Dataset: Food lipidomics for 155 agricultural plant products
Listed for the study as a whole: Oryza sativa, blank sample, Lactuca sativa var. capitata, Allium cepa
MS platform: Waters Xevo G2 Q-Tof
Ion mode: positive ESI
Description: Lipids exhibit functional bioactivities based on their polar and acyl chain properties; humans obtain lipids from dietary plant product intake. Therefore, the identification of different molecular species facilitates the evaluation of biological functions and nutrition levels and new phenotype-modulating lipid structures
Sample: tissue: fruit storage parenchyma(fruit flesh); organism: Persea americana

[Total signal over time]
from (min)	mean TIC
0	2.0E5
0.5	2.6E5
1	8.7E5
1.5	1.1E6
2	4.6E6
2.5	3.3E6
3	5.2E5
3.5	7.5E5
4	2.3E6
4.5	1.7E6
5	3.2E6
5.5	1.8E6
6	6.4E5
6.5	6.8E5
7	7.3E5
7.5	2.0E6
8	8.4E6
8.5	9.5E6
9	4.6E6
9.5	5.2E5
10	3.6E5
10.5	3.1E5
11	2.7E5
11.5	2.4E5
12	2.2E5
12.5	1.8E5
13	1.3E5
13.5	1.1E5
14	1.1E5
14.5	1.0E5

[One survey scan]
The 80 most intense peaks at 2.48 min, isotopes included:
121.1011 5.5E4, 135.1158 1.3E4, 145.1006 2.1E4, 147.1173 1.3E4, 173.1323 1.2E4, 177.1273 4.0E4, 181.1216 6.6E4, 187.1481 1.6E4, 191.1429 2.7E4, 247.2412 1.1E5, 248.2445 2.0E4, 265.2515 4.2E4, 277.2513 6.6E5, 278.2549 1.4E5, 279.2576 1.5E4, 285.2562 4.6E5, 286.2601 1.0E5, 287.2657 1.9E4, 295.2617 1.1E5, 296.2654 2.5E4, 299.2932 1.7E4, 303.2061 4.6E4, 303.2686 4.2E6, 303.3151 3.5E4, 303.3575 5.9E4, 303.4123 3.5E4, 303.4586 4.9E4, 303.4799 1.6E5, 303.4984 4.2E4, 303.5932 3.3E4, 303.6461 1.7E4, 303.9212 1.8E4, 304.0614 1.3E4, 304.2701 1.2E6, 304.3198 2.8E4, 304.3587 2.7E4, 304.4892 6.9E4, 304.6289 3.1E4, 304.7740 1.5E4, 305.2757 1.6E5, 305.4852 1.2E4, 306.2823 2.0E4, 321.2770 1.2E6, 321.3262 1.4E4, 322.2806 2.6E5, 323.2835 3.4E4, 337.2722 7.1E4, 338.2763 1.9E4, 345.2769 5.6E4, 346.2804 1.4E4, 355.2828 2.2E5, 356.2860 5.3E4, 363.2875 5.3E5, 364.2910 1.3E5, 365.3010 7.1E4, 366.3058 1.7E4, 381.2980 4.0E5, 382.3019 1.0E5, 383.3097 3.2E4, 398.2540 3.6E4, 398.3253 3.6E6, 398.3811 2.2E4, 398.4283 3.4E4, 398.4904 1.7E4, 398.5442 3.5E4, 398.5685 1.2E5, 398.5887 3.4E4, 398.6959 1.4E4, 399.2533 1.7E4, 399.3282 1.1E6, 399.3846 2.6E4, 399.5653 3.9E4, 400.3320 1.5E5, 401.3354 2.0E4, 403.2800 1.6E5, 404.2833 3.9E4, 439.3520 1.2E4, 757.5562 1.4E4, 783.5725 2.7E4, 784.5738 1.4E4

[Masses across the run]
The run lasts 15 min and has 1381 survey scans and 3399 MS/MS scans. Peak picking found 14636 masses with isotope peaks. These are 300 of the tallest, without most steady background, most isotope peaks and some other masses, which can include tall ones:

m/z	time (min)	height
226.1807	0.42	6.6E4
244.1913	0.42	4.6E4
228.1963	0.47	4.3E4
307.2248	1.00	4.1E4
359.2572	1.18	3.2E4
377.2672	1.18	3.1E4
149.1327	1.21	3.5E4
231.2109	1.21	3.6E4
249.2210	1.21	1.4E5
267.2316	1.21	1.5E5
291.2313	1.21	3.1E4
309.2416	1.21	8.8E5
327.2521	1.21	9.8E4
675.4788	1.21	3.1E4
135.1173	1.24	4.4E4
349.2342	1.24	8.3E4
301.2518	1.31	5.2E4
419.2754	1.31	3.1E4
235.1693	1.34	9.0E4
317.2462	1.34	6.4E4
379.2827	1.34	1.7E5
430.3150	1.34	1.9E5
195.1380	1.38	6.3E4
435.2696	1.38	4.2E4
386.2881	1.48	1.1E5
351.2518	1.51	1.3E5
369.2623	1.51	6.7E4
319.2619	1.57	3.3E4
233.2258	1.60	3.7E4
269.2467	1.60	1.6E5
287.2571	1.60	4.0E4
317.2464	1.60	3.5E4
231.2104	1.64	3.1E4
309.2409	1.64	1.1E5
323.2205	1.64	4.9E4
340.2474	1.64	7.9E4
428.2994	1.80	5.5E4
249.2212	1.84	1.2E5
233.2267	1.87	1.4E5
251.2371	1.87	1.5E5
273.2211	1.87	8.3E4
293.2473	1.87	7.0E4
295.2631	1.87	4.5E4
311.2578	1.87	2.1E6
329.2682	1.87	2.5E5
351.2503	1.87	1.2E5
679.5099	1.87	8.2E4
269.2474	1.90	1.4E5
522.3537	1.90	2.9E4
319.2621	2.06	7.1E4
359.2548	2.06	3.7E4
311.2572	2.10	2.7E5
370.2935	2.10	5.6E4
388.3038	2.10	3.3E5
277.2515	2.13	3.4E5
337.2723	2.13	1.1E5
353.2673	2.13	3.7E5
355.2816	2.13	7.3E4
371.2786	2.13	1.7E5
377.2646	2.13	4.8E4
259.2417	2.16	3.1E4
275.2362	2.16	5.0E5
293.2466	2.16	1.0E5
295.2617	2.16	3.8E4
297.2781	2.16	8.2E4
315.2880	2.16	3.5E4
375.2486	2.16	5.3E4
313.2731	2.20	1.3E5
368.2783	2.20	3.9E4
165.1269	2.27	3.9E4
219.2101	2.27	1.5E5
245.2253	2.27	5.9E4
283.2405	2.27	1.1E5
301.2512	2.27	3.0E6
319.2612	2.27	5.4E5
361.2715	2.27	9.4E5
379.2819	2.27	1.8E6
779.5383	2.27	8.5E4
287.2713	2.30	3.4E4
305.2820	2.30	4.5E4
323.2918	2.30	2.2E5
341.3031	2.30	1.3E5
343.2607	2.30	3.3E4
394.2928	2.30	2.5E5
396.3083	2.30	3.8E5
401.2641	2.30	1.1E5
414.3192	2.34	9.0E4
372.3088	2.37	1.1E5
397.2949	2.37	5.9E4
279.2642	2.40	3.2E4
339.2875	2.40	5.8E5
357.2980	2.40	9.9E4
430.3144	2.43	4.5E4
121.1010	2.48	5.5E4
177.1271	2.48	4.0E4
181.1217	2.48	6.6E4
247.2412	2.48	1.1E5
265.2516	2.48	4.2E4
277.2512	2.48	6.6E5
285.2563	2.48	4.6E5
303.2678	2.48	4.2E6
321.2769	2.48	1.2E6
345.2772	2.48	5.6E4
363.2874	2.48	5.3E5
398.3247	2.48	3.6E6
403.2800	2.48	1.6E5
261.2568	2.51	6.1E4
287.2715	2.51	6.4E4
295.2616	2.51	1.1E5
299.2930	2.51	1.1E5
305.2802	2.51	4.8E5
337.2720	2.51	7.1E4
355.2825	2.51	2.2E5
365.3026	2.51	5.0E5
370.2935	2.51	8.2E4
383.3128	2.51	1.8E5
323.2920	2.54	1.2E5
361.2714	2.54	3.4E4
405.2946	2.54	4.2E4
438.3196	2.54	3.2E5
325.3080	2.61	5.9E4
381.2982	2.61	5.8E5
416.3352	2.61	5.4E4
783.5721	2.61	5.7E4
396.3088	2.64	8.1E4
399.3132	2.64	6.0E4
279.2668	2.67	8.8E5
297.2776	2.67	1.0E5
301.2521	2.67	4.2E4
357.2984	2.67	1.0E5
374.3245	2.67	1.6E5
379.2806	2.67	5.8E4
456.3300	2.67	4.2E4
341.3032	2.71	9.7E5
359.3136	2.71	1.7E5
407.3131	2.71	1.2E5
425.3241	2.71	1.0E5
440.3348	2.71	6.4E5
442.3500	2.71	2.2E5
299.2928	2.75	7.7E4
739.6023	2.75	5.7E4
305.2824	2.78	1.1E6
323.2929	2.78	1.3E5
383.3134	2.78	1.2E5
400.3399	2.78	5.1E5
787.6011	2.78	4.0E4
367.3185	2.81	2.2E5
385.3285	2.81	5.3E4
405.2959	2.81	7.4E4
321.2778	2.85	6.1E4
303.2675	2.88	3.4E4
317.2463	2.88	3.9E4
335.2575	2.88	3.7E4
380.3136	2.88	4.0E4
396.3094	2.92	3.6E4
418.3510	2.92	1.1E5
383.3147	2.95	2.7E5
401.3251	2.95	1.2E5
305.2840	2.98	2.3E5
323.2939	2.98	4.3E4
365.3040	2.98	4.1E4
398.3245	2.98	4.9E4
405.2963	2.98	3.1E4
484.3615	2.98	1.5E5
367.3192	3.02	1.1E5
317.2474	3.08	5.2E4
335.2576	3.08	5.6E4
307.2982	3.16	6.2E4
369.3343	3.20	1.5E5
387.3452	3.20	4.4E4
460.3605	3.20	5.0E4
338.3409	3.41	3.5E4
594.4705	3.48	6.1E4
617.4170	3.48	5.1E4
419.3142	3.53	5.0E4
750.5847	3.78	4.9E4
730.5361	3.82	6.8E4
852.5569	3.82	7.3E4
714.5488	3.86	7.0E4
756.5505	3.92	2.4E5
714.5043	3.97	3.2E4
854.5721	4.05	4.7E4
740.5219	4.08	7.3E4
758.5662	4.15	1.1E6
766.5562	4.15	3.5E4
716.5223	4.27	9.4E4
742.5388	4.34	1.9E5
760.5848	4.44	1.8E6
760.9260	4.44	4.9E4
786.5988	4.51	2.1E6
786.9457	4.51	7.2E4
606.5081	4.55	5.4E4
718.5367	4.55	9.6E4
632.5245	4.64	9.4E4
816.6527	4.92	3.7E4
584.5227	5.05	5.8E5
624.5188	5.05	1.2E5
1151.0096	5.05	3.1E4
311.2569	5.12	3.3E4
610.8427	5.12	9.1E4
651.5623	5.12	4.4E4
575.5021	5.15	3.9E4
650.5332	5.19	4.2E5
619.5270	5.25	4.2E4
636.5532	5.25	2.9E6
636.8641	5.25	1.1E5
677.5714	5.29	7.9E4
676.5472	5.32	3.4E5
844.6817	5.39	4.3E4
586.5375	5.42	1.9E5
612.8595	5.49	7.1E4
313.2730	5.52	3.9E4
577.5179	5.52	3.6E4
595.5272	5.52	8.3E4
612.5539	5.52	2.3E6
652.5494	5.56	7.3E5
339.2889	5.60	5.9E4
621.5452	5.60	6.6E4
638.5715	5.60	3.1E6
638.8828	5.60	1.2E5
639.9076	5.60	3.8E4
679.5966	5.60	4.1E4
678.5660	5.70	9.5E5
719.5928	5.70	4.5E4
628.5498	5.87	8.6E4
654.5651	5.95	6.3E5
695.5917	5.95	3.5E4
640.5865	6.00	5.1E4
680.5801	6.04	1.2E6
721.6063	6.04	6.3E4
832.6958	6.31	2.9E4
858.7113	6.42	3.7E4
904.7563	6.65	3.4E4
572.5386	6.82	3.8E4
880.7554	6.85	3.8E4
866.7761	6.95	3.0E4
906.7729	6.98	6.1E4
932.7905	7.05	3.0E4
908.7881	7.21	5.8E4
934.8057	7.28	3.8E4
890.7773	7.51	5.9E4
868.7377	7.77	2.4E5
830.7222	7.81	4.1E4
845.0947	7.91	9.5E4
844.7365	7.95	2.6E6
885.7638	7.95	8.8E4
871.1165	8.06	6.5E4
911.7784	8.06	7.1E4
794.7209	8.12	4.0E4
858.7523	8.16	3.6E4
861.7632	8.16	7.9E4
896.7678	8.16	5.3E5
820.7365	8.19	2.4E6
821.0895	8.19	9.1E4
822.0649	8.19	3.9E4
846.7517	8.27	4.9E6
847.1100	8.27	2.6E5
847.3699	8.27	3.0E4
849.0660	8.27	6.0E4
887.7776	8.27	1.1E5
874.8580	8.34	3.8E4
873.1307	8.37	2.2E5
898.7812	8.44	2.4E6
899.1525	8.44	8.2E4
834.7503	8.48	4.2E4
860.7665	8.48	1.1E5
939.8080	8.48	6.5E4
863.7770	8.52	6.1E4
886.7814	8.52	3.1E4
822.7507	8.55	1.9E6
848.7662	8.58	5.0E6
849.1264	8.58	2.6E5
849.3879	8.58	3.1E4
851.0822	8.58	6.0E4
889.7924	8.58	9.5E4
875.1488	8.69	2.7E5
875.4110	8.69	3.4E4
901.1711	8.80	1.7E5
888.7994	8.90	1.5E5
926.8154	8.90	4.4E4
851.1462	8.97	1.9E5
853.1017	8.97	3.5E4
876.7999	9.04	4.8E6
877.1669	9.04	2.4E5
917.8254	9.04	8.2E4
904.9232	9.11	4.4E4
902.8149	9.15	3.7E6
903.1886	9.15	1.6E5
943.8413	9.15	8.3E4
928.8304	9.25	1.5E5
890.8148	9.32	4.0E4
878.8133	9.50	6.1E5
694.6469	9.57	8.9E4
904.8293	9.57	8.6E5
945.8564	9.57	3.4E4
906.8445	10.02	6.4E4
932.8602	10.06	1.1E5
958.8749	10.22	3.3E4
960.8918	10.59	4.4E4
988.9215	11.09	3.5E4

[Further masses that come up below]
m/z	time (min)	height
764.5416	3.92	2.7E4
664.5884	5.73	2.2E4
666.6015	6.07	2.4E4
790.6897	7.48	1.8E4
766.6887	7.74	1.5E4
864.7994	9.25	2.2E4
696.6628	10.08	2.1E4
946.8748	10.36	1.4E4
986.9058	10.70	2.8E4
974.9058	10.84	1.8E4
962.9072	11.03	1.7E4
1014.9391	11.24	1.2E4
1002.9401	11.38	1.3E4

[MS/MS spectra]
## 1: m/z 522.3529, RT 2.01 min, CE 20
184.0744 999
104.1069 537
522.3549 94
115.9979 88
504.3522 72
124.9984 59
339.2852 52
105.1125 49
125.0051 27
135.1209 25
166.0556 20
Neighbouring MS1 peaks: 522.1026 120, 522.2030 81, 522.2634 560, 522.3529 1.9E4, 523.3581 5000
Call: LPC 18:1, C26H52NO7P, [M+H]+; lysophosphatidylcholine by its class-specific fragments. Double-bond position and branching are not determined.
Peaks: 522.3549 C26H53NO7P+ (precursor); 184.0744 C5H15NO4P+; 115.9979 C3H2NO4+; 104.1069 C5H14NO+

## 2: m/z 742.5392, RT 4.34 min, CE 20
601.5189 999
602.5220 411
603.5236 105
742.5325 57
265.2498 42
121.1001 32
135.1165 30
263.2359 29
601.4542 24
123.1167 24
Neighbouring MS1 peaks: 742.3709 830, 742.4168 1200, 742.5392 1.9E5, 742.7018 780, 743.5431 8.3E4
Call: Fragments are those of a phosphatidylethanolamine. Mass fits PE 36:3, C41H76NO8P, as [M+H]+. Only the total of carbons and double bonds is known.
Peaks: 742.5325 C41H77NO8P+ (precursor); 601.5189 C39H69O4+

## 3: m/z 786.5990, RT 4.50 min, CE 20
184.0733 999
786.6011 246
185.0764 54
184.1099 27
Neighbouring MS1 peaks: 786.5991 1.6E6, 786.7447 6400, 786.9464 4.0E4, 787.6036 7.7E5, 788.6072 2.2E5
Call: Level 3: PC 36:2 | C44H84NO8P | [M+H]+.
Peaks: 786.6011 C44H85NO8P+ (precursor); 184.0733 C5H15NO4P+

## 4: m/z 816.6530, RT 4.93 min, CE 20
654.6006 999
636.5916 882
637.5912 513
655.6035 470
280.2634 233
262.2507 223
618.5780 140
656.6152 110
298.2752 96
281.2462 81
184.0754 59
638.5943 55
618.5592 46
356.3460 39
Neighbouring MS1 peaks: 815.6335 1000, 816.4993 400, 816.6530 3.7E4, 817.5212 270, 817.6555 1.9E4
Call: A weak lead: HexCer 40:1;O4, C46H89NO10, [M+H]+. Estimated probability 0.66.
Peaks: 656.6152 C40H82NO5+; 654.6006 C40H80NO5+; 637.5912 C44H77O2+; 636.5916 C40H78NO4+; 618.5780 C40H76NO3+; 298.2752 C18H36NO2+; 281.2462 C18H33O2+; 280.2634 C18H34NO+; 184.0754 C12H10NO+

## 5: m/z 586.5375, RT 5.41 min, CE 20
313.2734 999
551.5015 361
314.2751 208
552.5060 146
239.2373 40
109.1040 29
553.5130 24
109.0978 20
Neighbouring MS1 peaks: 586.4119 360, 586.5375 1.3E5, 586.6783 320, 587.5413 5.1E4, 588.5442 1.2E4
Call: Lipid: DG 16:0_16:0 (C35H68O5, [M+NH4]+).
Peaks: 551.5015 C35H67O4+; 313.2734 C19H37O3+; 239.2373 C16H31O+

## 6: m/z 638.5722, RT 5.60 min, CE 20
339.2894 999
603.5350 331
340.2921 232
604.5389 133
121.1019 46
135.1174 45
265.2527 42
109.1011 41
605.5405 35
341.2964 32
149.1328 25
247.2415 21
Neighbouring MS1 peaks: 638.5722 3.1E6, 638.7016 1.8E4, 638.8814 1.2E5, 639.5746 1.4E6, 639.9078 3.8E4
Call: diacylglycerol; DG 18:1_18:1; C39H72O5; [M+NH4]+. Chain lengths come from the fragments; sn-positions and double-bond positions are open.
Peaks: 603.5350 C39H71O4+; 339.2894 C21H39O3+; 265.2527 C18H33O+; 109.1011 C8H13+

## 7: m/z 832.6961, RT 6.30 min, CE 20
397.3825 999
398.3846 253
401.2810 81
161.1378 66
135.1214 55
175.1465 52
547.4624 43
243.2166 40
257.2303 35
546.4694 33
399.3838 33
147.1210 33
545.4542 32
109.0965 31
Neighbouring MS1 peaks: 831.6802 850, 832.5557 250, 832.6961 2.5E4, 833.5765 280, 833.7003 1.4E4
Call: Level 2: Sitoindoside I | C51H90O7 | [M+NH4]+ | CCCCCCCCCCCCCCCC(=O)OCC1OC(OC2CCC3(C)C(=CCC4C3CCC3(C)C(C(C)CCC(CC)C(C)C)CCC43)C2)C(O)C(O)C1O Branching and double-bond position are not determined by this spectrum.
Peaks: 397.3825 C29H49+

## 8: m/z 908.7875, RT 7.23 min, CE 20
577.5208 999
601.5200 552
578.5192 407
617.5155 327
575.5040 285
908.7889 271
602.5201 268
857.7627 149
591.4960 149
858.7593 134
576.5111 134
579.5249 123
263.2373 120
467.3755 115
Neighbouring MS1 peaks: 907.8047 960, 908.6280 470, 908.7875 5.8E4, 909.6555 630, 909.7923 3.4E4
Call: Level 3: C55H102O8 | [M+NH4]+ | TG 52:2;O2 or isomer. Sum composition; the individual chains are not resolved.
Peaks: 908.7889 C55H106NO8+ (precursor); 577.5208 C37H69O4+; 576.5111 C37H68O4+•; 575.5040 C37H67O4+; 263.2373 C18H31O+

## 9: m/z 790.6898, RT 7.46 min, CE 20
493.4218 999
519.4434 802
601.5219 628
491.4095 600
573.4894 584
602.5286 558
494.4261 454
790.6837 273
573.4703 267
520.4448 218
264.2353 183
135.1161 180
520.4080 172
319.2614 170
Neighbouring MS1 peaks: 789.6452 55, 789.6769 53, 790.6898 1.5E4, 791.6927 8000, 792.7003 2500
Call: Level 3: TG 46:3 | C49H88O6 | [M+NH4]+.
Peaks: 790.6837 C49H92NO6+ (precursor); 602.5286 C39H70O4+•; 601.5219 C39H69O4+; 573.4894 C37H65O4+; 519.4434 C33H59O4+; 493.4218 C31H57O4+; 491.4095 C31H55O4+; 319.2614 C21H35O2+

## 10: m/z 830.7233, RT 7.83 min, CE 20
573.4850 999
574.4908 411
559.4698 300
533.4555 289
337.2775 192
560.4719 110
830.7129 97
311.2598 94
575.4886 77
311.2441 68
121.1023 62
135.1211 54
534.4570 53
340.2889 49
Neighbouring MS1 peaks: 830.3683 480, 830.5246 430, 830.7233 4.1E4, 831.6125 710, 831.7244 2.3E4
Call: Level 3: TG 49:4 | C52H92O6 | [M+NH4]+. Only the total of carbons and double bonds is known.
Peaks: 573.4850 C37H65O4+; 559.4698 C36H63O4+; 533.4555 C34H61O4+; 337.2775 C24H35N+•; 311.2598 C19H35O3+

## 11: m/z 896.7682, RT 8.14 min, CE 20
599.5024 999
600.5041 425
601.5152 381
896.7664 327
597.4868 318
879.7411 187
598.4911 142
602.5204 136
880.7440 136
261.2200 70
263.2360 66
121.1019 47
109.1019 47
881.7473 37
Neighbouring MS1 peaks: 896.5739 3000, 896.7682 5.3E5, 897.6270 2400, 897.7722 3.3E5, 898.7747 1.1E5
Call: [M+NH4]+ of TG 54:6, C57H98O6 (rule-based lipid annotation).
Peaks: 896.7664 C57H102NO6+ (precursor); 880.7440 C56H98NO6+; 879.7411 C57H99O6+; 601.5152 C39H69O4+; 599.5024 C39H67O4+; 597.4868 C39H65O4+; 263.2360 C18H31O+; 261.2200 C18H29O+; 109.1019 C8H13+

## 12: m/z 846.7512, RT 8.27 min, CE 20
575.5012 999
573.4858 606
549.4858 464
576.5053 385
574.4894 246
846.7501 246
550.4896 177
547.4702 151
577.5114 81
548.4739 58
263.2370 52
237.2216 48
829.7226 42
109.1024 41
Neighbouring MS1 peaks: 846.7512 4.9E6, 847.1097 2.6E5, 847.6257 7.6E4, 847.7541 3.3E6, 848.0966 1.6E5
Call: triacylglycerol; TG 50:3; C53H96O6; [M+NH4]+. Sum composition; the individual chains are not resolved.
Peaks: 846.7501 C53H100NO6+ (precursor); 829.7226 C53H97O6+; 575.5012 C37H67O4+; 573.4858 C37H65O4+; 549.4858 C35H65O4+; 547.4702 C35H63O4+; 263.2370 C18H31O+; 237.2216 C16H29O+

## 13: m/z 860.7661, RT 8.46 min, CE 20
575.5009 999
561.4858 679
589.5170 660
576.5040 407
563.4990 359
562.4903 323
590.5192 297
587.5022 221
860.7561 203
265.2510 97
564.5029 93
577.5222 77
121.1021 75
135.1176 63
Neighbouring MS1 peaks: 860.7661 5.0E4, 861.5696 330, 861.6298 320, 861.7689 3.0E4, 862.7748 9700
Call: Level 3: TG 51:3 | C54H98O6 | [M+NH4]+.
Peaks: 589.5170 C38H69O4+; 587.5022 C38H67O4+; 577.5222 C37H69O4+; 575.5009 C37H67O4+; 561.4858 C36H65O4+; 265.2510 C18H33O+

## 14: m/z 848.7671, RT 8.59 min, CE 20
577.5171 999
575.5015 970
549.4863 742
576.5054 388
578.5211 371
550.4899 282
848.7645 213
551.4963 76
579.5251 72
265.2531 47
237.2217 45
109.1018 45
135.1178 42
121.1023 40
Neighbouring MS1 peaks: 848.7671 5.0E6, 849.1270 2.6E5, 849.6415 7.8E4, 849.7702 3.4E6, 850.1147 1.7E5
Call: Level 3: TG 50:2 | C53H98O6 | [M+NH4]+. Sum composition; the individual chains are not resolved.
Peaks: 848.7645 C53H102NO6+ (precursor); 577.5171 C37H69O4+; 575.5015 C37H67O4+; 549.4863 C35H65O4+; 265.2531 C18H33O+; 237.2217 C16H29O+; 109.1018 C8H13+

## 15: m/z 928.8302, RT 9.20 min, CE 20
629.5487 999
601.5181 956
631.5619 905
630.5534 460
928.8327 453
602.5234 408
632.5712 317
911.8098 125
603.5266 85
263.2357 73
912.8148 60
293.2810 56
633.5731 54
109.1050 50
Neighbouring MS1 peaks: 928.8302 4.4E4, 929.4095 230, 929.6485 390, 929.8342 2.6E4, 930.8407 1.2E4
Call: Lipid: TG 56:4 (C59H106O6, [M+NH4]+).
Peaks: 928.8327 C59H110NO6+ (precursor); 911.8098 C59H107O6+; 632.5712 C41H76O4+•; 631.5619 C41H75O4+; 629.5487 C41H73O4+; 601.5181 C39H69O4+; 263.2357 C18H31O+

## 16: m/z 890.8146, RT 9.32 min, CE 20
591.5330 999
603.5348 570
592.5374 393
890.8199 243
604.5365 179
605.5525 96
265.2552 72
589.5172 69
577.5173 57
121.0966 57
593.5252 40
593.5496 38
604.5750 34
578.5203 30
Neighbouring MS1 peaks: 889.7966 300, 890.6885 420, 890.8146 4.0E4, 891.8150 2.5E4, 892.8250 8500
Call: Level 3: TG 53:2 | C56H104O6 | [M+NH4]+. Sum composition; the individual chains are not resolved.
Peaks: 890.8199 C56H108NO6+ (precursor); 605.5525 C39H73O4+; 603.5348 C39H71O4+; 591.5330 C38H71O4+; 589.5172 C38H69O4+; 577.5173 C37H69O4+

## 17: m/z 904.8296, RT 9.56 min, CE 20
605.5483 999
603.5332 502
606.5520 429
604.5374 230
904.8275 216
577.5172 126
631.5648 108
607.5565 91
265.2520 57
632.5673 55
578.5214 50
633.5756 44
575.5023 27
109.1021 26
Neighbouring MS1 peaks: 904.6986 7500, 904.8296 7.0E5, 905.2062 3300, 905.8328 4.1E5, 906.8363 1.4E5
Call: triacylglycerol; TG 54:2; C57H106O6; [M+NH4]+.
Peaks: 904.8275 C57H110NO6+ (precursor); 631.5648 C41H75O4+; 605.5483 C39H73O4+; 603.5332 C39H71O4+; 577.5172 C37H69O4+; 265.2520 C18H33O+

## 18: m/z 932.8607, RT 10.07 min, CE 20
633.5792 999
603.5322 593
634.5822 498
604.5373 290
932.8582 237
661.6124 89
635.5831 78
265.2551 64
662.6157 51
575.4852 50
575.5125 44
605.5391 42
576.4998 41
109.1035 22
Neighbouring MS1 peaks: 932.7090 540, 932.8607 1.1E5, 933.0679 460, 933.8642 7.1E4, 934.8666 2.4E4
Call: [M+NH4]+ of TG 56:2, C59H110O6 (rule-based lipid annotation). Only the total of carbons and double bonds is known.
Peaks: 932.8582 C59H114NO6+ (precursor); 661.6124 C43H81O4+; 633.5792 C41H77O4+; 603.5322 C39H71O4+; 576.4998 C36H66NO4+

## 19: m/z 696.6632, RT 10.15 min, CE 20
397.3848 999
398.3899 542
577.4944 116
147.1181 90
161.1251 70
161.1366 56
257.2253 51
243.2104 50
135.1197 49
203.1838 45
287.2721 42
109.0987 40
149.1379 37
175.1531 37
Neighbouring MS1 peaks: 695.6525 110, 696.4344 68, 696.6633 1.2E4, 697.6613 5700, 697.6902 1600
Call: [M+NH4]+ of C47H82O2: SE 29:1/18:1, CCCCCCCCC=CCCCCCCCC(=O)OC1CCC2(C)C(=CCC3C2CCC2(C)C(C(C)CCC(CC)C(C)C)CCC32)C1, or an isomer much like it. Estimated probability 0.91. Class: Steroids and steroid derivatives.
Peaks: 398.3899 C29H50+•; 397.3848 C29H49+; 287.2721 C21H35+; 257.2253 C19H29+; 243.2104 C18H27+
Ranked candidates for C47H82O2 [M+NH4]+: SE 29:1/18:1, CCCCCCCCC=CCCCCCCCC(=O)OC1CCC2(C)C(=CCC3C2CCC2(C)C(C(C)CCC(CC)C(C)C)CCC32)C1, p=0.38; CCCCCC=CCC=CCCCCCCCC(=O)OC1CCCC2CCC3C4CCC(C(C)CCC(CC)C(C)C)C4(C)CCC3C21C, p=0.10; CCCCCCCCC=CCCCCCCCC(=O)OCC1CCC2(C)C3CCC4(C)C(CCC4C(C)CCC(CC)C(C)C)C3=CCC12 (in silico), p=0.03; none of these, p=0.49

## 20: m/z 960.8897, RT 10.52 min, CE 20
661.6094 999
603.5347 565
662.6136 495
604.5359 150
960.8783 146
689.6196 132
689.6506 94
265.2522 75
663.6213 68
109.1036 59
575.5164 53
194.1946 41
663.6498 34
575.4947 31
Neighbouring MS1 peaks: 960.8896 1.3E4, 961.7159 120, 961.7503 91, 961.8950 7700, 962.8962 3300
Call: Lipid: TG 58:2 (C61H114O6, [M+NH4]+). Only the total of carbons and double bonds is known.
Peaks: 661.6094 C43H81O4+; 603.5347 C39H71O4+; 265.2522 C18H33O+

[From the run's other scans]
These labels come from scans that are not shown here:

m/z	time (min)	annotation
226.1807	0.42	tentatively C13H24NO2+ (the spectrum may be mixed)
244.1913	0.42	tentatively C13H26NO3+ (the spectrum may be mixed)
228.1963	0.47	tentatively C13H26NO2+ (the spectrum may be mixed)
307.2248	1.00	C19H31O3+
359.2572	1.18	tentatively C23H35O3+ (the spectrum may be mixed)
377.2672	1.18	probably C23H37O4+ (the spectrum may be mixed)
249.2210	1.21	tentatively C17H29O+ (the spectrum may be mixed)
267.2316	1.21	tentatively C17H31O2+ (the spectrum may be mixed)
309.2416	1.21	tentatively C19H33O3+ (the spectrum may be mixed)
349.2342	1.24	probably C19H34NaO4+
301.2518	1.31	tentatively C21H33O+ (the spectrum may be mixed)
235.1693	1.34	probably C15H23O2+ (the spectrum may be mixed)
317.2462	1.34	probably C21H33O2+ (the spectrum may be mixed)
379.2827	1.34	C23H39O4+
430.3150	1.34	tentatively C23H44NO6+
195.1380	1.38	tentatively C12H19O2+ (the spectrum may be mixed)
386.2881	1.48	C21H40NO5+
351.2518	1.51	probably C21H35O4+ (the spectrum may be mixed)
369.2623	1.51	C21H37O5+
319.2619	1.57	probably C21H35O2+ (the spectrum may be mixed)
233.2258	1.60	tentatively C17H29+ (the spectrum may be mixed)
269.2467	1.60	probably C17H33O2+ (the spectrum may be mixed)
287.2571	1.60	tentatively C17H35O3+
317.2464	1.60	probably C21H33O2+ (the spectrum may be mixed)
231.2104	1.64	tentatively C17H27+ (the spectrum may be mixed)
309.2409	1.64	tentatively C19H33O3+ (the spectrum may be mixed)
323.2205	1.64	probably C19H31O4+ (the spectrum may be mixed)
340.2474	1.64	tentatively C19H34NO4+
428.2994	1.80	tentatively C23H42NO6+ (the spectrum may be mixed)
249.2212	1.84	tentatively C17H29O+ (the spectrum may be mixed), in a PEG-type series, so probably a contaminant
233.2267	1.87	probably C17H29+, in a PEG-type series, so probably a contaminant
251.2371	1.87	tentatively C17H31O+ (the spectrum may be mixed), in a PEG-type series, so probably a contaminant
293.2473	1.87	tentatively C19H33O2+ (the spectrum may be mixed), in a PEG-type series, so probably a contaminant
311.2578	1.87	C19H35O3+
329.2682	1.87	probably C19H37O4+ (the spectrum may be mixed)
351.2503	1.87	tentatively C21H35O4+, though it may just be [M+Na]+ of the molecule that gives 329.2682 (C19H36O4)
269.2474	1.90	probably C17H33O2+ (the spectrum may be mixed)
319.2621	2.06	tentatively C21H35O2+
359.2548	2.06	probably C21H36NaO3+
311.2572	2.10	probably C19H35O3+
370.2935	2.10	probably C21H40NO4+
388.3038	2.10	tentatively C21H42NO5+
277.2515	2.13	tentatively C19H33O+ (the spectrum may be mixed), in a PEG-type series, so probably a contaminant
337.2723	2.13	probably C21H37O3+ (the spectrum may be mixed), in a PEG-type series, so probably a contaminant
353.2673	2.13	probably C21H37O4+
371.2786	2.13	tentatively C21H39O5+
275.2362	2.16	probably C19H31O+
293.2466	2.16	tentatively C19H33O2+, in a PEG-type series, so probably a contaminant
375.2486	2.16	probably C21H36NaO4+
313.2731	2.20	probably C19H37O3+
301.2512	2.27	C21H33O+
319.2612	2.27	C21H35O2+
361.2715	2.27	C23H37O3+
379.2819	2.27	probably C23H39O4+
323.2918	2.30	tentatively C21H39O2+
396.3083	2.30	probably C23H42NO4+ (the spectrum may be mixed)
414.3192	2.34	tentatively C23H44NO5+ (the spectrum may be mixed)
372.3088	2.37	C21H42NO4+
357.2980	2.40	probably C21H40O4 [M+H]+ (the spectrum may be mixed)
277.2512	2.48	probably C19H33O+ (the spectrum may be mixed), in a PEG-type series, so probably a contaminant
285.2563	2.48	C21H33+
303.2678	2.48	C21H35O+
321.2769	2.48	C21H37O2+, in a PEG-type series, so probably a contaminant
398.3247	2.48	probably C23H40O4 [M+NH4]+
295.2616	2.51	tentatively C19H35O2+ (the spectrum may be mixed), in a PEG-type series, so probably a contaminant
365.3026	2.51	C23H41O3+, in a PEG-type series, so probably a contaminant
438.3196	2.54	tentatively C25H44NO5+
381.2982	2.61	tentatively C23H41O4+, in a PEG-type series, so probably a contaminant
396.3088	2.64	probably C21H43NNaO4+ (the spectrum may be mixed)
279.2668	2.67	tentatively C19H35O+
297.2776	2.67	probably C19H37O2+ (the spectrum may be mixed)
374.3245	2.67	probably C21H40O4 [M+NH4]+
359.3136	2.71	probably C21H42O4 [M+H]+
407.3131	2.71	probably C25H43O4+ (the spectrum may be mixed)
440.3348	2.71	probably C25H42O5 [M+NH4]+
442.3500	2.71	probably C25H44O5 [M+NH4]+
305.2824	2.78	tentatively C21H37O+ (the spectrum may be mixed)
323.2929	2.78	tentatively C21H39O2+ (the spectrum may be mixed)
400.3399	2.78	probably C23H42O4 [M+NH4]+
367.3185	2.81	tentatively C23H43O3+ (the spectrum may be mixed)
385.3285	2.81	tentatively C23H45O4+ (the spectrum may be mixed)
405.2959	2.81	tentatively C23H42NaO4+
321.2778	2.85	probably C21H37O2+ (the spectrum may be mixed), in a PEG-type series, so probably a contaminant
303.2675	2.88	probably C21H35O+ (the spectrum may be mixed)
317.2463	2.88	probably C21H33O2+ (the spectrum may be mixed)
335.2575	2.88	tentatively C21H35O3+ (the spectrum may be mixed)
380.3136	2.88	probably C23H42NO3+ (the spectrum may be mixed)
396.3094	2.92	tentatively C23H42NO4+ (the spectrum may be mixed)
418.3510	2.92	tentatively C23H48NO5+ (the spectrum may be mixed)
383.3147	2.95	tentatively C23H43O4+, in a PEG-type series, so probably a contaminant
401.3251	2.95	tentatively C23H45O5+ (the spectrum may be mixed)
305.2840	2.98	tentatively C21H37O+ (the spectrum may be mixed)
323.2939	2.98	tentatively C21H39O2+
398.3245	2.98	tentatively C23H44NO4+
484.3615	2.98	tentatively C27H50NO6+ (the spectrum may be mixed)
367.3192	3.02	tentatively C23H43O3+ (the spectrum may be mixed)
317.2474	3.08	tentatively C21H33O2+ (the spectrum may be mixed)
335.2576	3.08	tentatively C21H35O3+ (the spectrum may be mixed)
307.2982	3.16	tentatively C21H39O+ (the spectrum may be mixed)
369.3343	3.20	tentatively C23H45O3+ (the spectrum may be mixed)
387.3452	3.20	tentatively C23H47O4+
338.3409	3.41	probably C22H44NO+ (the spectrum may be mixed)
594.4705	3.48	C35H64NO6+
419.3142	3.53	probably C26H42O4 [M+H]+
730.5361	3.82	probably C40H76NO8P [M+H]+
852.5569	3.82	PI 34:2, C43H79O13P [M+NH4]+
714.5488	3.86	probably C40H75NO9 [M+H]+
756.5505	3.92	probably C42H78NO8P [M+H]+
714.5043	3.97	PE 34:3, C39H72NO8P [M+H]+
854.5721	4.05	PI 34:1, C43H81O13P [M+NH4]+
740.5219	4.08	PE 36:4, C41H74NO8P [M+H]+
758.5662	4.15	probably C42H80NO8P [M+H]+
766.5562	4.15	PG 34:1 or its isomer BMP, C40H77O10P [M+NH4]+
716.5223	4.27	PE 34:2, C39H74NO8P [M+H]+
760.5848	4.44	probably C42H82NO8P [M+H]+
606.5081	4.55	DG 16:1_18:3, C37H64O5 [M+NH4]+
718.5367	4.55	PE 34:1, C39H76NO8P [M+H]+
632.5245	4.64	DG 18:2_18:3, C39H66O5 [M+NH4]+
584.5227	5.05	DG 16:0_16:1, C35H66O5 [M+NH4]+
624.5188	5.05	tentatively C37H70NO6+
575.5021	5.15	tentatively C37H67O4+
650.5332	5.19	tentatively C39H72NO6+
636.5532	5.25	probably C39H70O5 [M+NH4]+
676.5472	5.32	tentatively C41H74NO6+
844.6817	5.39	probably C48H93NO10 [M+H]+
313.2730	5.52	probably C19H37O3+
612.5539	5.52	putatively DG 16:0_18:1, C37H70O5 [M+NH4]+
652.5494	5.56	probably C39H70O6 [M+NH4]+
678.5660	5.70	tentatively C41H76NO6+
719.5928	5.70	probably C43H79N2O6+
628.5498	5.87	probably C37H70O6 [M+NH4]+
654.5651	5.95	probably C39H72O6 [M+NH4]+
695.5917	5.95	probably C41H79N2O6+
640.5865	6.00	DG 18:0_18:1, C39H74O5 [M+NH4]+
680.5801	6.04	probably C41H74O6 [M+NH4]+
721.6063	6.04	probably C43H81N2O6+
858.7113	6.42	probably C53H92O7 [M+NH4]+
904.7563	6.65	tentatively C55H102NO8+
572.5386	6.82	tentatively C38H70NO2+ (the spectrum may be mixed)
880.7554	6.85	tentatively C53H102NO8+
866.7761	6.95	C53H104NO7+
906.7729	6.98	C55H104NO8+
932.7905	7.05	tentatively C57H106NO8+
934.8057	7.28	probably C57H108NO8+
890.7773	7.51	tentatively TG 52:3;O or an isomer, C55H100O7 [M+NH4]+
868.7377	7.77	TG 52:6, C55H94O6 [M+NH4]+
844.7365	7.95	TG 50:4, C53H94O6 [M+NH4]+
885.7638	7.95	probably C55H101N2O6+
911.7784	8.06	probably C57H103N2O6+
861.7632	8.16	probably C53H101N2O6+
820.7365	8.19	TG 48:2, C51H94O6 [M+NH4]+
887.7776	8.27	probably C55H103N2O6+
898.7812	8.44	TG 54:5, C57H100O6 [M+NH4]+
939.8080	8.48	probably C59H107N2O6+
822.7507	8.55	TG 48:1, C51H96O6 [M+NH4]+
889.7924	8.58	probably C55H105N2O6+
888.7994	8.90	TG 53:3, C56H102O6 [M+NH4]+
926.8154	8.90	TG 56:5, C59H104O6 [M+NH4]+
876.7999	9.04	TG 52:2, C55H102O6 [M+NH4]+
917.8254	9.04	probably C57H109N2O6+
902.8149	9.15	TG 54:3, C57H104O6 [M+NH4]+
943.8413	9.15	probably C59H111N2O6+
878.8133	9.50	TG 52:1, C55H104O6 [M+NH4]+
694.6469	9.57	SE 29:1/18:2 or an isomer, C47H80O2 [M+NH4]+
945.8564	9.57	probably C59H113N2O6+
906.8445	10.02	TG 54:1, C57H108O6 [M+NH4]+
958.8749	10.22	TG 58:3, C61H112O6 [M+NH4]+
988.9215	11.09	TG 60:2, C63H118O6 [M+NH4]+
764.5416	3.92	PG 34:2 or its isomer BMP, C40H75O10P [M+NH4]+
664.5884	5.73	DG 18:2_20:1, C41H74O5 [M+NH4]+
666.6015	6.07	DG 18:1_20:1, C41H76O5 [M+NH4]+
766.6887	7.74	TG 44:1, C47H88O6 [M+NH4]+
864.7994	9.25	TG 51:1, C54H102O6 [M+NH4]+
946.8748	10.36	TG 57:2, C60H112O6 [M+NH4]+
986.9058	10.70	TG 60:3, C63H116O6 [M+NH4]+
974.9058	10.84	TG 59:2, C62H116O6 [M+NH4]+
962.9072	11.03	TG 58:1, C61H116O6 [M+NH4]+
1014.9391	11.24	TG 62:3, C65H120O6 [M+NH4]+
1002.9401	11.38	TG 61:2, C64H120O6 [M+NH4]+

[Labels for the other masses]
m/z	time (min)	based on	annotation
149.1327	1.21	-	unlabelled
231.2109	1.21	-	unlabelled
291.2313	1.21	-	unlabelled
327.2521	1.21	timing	probably [M+H]+ of the molecule that gives 349.2342 (C19H34O4)
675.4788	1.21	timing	probably [2M+Na]+ of the molecule that gives 349.2342 (C19H34O4)
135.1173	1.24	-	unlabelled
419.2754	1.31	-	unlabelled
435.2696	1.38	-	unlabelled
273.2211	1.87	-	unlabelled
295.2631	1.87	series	probably a PEG-type polymer or detergent, one of a series 44.026 Da apart in neutral mass
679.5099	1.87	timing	probably [2M+Na]+ of the molecule that gives 329.2682 (C19H36O4)
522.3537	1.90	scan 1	LPC 18:1, C26H52NO7P [M+H]+
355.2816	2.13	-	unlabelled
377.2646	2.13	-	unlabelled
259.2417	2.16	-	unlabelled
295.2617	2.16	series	probably a PEG-type polymer or detergent, one of a series 44.026 Da apart in neutral mass
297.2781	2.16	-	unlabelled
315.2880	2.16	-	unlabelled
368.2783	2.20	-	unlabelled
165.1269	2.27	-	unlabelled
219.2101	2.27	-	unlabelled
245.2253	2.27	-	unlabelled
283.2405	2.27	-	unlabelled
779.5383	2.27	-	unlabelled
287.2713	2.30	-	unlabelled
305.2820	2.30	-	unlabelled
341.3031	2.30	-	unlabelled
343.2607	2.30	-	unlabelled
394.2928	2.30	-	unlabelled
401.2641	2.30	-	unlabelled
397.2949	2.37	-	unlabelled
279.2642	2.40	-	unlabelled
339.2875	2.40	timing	probably [M+H-H2O]+ of the molecule that gives 357.2980 (C21H40O4)
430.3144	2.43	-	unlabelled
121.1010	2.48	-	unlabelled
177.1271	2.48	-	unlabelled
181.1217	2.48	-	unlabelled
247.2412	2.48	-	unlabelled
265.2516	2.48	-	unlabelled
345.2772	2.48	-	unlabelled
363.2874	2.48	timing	probably [M+H-H2O]+ of the molecule that gives 398.3247 (C23H40O4)
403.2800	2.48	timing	probably [M+Na]+ of the molecule that gives 398.3247 (C23H40O4)
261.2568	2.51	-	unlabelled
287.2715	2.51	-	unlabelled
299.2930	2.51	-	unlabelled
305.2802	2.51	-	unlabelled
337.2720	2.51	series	probably a PEG-type polymer or detergent, one of a series 44.026 Da apart in neutral mass
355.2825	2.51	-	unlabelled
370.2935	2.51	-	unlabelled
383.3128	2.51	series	probably a PEG-type polymer or detergent, one of a series 44.026 Da apart in neutral mass
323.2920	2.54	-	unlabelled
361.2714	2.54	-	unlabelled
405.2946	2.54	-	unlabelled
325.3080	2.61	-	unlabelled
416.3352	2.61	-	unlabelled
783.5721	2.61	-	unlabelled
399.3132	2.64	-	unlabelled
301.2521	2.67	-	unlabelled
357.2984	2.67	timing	probably [M+H]+ of the molecule that gives 374.3245 (C21H40O4)
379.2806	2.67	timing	probably [M+Na]+ of the molecule that gives 374.3245 (C21H40O4)
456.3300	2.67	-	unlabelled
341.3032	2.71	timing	probably [M+H-H2O]+ of the molecule that gives 359.3136 (C21H42O4)
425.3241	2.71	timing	probably [M+H]+ of the molecule that gives 442.3500 (C25H44O5)
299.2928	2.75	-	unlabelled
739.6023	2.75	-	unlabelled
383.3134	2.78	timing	probably [M+H]+ of the molecule that gives 400.3399 (C23H42O4)
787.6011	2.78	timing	probably [2M+Na]+ of the molecule that gives 400.3399 (C23H42O4)
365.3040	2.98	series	probably a PEG-type polymer or detergent, one of a series 44.026 Da apart in neutral mass
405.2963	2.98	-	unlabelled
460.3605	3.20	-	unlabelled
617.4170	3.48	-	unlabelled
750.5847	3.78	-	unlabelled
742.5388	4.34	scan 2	PE 36:3, C41H76NO8P [M+H]+
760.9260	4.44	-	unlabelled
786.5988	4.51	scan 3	PC 36:2, C44H84NO8P [M+H]+
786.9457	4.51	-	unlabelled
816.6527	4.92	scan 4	tentatively HexCer 40:1;O4, C46H89NO10 [M+H]+
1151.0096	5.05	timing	probably [2M+NH4]+ of the molecule that gives 584.5227 (DG 16:0_16:1)
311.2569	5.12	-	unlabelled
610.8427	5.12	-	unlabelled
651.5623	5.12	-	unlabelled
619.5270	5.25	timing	probably [M+H]+ of the molecule that gives 636.5532 (C39H70O5)
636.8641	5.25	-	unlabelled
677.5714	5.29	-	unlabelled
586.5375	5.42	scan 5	DG 16:0_16:0, C35H68O5 [M+NH4]+
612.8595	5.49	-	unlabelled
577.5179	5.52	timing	probably [M+H-H2O]+ of the molecule that gives 612.5539 (putatively DG 16:0_18:1)
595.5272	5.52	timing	probably [M+H]+ of the molecule that gives 612.5539 (putatively DG 16:0_18:1)
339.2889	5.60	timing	probably an in-source fragment of the molecule that gives 638.5715 (DG 18:1_18:1)
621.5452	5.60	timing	probably [M+H]+ of the molecule that gives 638.5715 (DG 18:1_18:1)
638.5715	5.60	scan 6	DG 18:1_18:1, C39H72O5 [M+NH4]+
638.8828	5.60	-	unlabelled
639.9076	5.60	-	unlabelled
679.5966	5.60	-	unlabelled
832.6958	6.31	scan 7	putatively Sitoindoside I or an isomer, C51H90O7 [M+NH4]+
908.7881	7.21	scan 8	tentatively TG 52:2;O2 or an isomer, C55H102O8 [M+NH4]+
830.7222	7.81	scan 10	TG 49:4, C52H92O6 [M+NH4]+
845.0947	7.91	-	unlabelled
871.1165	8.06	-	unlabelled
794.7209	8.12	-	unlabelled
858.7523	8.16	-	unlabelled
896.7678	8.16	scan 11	TG 54:6, C57H98O6 [M+NH4]+
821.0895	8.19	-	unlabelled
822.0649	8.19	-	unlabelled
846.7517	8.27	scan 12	TG 50:3, C53H96O6 [M+NH4]+
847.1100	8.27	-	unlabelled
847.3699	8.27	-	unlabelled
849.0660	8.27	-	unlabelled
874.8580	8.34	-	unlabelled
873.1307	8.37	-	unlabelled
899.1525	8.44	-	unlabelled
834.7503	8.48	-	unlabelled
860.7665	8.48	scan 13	TG 51:3, C54H98O6 [M+NH4]+
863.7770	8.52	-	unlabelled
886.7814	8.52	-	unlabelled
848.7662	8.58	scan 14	TG 50:2, C53H98O6 [M+NH4]+
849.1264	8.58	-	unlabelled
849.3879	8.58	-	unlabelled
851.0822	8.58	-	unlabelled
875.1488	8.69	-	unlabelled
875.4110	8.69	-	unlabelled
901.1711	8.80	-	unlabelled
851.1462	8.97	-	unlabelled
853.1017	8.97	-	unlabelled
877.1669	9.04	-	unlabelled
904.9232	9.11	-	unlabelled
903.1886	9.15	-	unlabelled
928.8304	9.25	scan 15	TG 56:4, C59H106O6 [M+NH4]+
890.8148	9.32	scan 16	TG 53:2, C56H104O6 [M+NH4]+
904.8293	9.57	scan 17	TG 54:2, C57H106O6 [M+NH4]+
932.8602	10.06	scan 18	TG 56:2, C59H110O6 [M+NH4]+
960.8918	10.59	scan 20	TG 58:2, C61H114O6 [M+NH4]+
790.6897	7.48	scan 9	TG 46:3, C49H88O6 [M+NH4]+
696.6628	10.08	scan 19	SE 29:1/18:1 or an isomer, C47H82O2 [M+NH4]+

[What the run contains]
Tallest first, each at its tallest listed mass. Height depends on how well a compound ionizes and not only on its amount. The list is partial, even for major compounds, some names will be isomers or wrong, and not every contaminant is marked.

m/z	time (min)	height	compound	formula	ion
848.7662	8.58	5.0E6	TG 50:2	C53H98O6	[M+NH4]+
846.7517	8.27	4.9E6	TG 50:3	C53H96O6	[M+NH4]+
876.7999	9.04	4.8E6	TG 52:2	C55H102O6	[M+NH4]+
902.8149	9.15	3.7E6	TG 54:3	C57H104O6	[M+NH4]+
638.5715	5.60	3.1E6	DG 18:1_18:1	C39H72O5	[M+NH4]+
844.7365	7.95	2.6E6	TG 50:4	C53H94O6	[M+NH4]+
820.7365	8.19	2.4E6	TG 48:2	C51H94O6	[M+NH4]+
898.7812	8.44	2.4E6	TG 54:5	C57H100O6	[M+NH4]+
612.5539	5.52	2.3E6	putatively DG 16:0_18:1	C37H70O5	[M+NH4]+
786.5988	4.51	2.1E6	PC 36:2	C44H84NO8P	[M+H]+
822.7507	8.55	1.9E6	TG 48:1	C51H96O6	[M+NH4]+
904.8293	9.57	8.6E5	TG 54:2	C57H106O6	[M+NH4]+
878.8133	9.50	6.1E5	TG 52:1	C55H104O6	[M+NH4]+
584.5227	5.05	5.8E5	DG 16:0_16:1	C35H66O5	[M+NH4]+
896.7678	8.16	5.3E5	TG 54:6	C57H98O6	[M+NH4]+
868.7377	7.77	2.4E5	TG 52:6	C55H94O6	[M+NH4]+
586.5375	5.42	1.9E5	DG 16:0_16:0	C35H68O5	[M+NH4]+
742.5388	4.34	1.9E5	PE 36:3	C41H76NO8P	[M+H]+
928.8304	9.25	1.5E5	TG 56:4	C59H106O6	[M+NH4]+
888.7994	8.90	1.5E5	TG 53:3	C56H102O6	[M+NH4]+
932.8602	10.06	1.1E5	TG 56:2	C59H110O6	[M+NH4]+
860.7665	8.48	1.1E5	TG 51:3	C54H98O6	[M+NH4]+
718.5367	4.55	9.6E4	PE 34:1	C39H76NO8P	[M+H]+
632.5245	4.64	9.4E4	DG 18:2_18:3	C39H66O5	[M+NH4]+
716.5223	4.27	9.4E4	PE 34:2	C39H74NO8P	[M+H]+
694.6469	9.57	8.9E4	SE 29:1/18:2 or an isomer	C47H80O2	[M+NH4]+
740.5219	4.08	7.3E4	PE 36:4	C41H74NO8P	[M+H]+
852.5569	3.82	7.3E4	PI 34:2	C43H79O13P	[M+NH4]+
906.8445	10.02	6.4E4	TG 54:1	C57H108O6	[M+NH4]+
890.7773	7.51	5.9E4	tentatively TG 52:3;O or an isomer	C55H100O7	[M+NH4]+
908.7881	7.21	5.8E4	tentatively TG 52:2;O2 or an isomer	C55H102O8	[M+NH4]+
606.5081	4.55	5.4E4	DG 16:1_18:3	C37H64O5	[M+NH4]+
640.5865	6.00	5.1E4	DG 18:0_18:1	C39H74O5	[M+NH4]+
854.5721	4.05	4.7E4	PI 34:1	C43H81O13P	[M+NH4]+
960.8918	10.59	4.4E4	TG 58:2	C61H114O6	[M+NH4]+
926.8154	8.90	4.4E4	TG 56:5	C59H104O6	[M+NH4]+
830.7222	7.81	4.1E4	TG 49:4	C52H92O6	[M+NH4]+
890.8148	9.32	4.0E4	TG 53:2	C56H104O6	[M+NH4]+
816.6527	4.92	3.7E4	tentatively HexCer 40:1;O4	C46H89NO10	[M+H]+
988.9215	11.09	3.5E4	TG 60:2	C63H118O6	[M+NH4]+
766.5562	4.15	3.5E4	PG 34:1 or its isomer BMP	C40H77O10P	[M+NH4]+
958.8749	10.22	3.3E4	TG 58:3	C61H112O6	[M+NH4]+
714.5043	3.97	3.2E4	PE 34:3	C39H72NO8P	[M+H]+
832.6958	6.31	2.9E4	putatively Sitoindoside I or an isomer	C51H90O7	[M+NH4]+
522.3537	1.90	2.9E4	LPC 18:1	C26H52NO7P	[M+H]+
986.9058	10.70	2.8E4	TG 60:3	C63H116O6	[M+NH4]+
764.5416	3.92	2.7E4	PG 34:2 or its isomer BMP	C40H75O10P	[M+NH4]+
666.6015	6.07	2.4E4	DG 18:1_20:1	C41H76O5	[M+NH4]+
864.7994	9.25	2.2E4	TG 51:1	C54H102O6	[M+NH4]+
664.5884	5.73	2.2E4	DG 18:2_20:1	C41H74O5	[M+NH4]+
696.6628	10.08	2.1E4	SE 29:1/18:1 or an isomer	C47H82O2	[M+NH4]+
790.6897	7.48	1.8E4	TG 46:3	C49H88O6	[M+NH4]+
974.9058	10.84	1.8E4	TG 59:2	C62H116O6	[M+NH4]+
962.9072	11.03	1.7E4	TG 58:1	C61H116O6	[M+NH4]+
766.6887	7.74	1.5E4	TG 44:1	C47H88O6	[M+NH4]+
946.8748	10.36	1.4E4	TG 57:2	C60H112O6	[M+NH4]+
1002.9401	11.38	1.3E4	TG 61:2	C64H120O6	[M+NH4]+
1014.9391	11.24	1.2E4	TG 62:3	C65H120O6	[M+NH4]+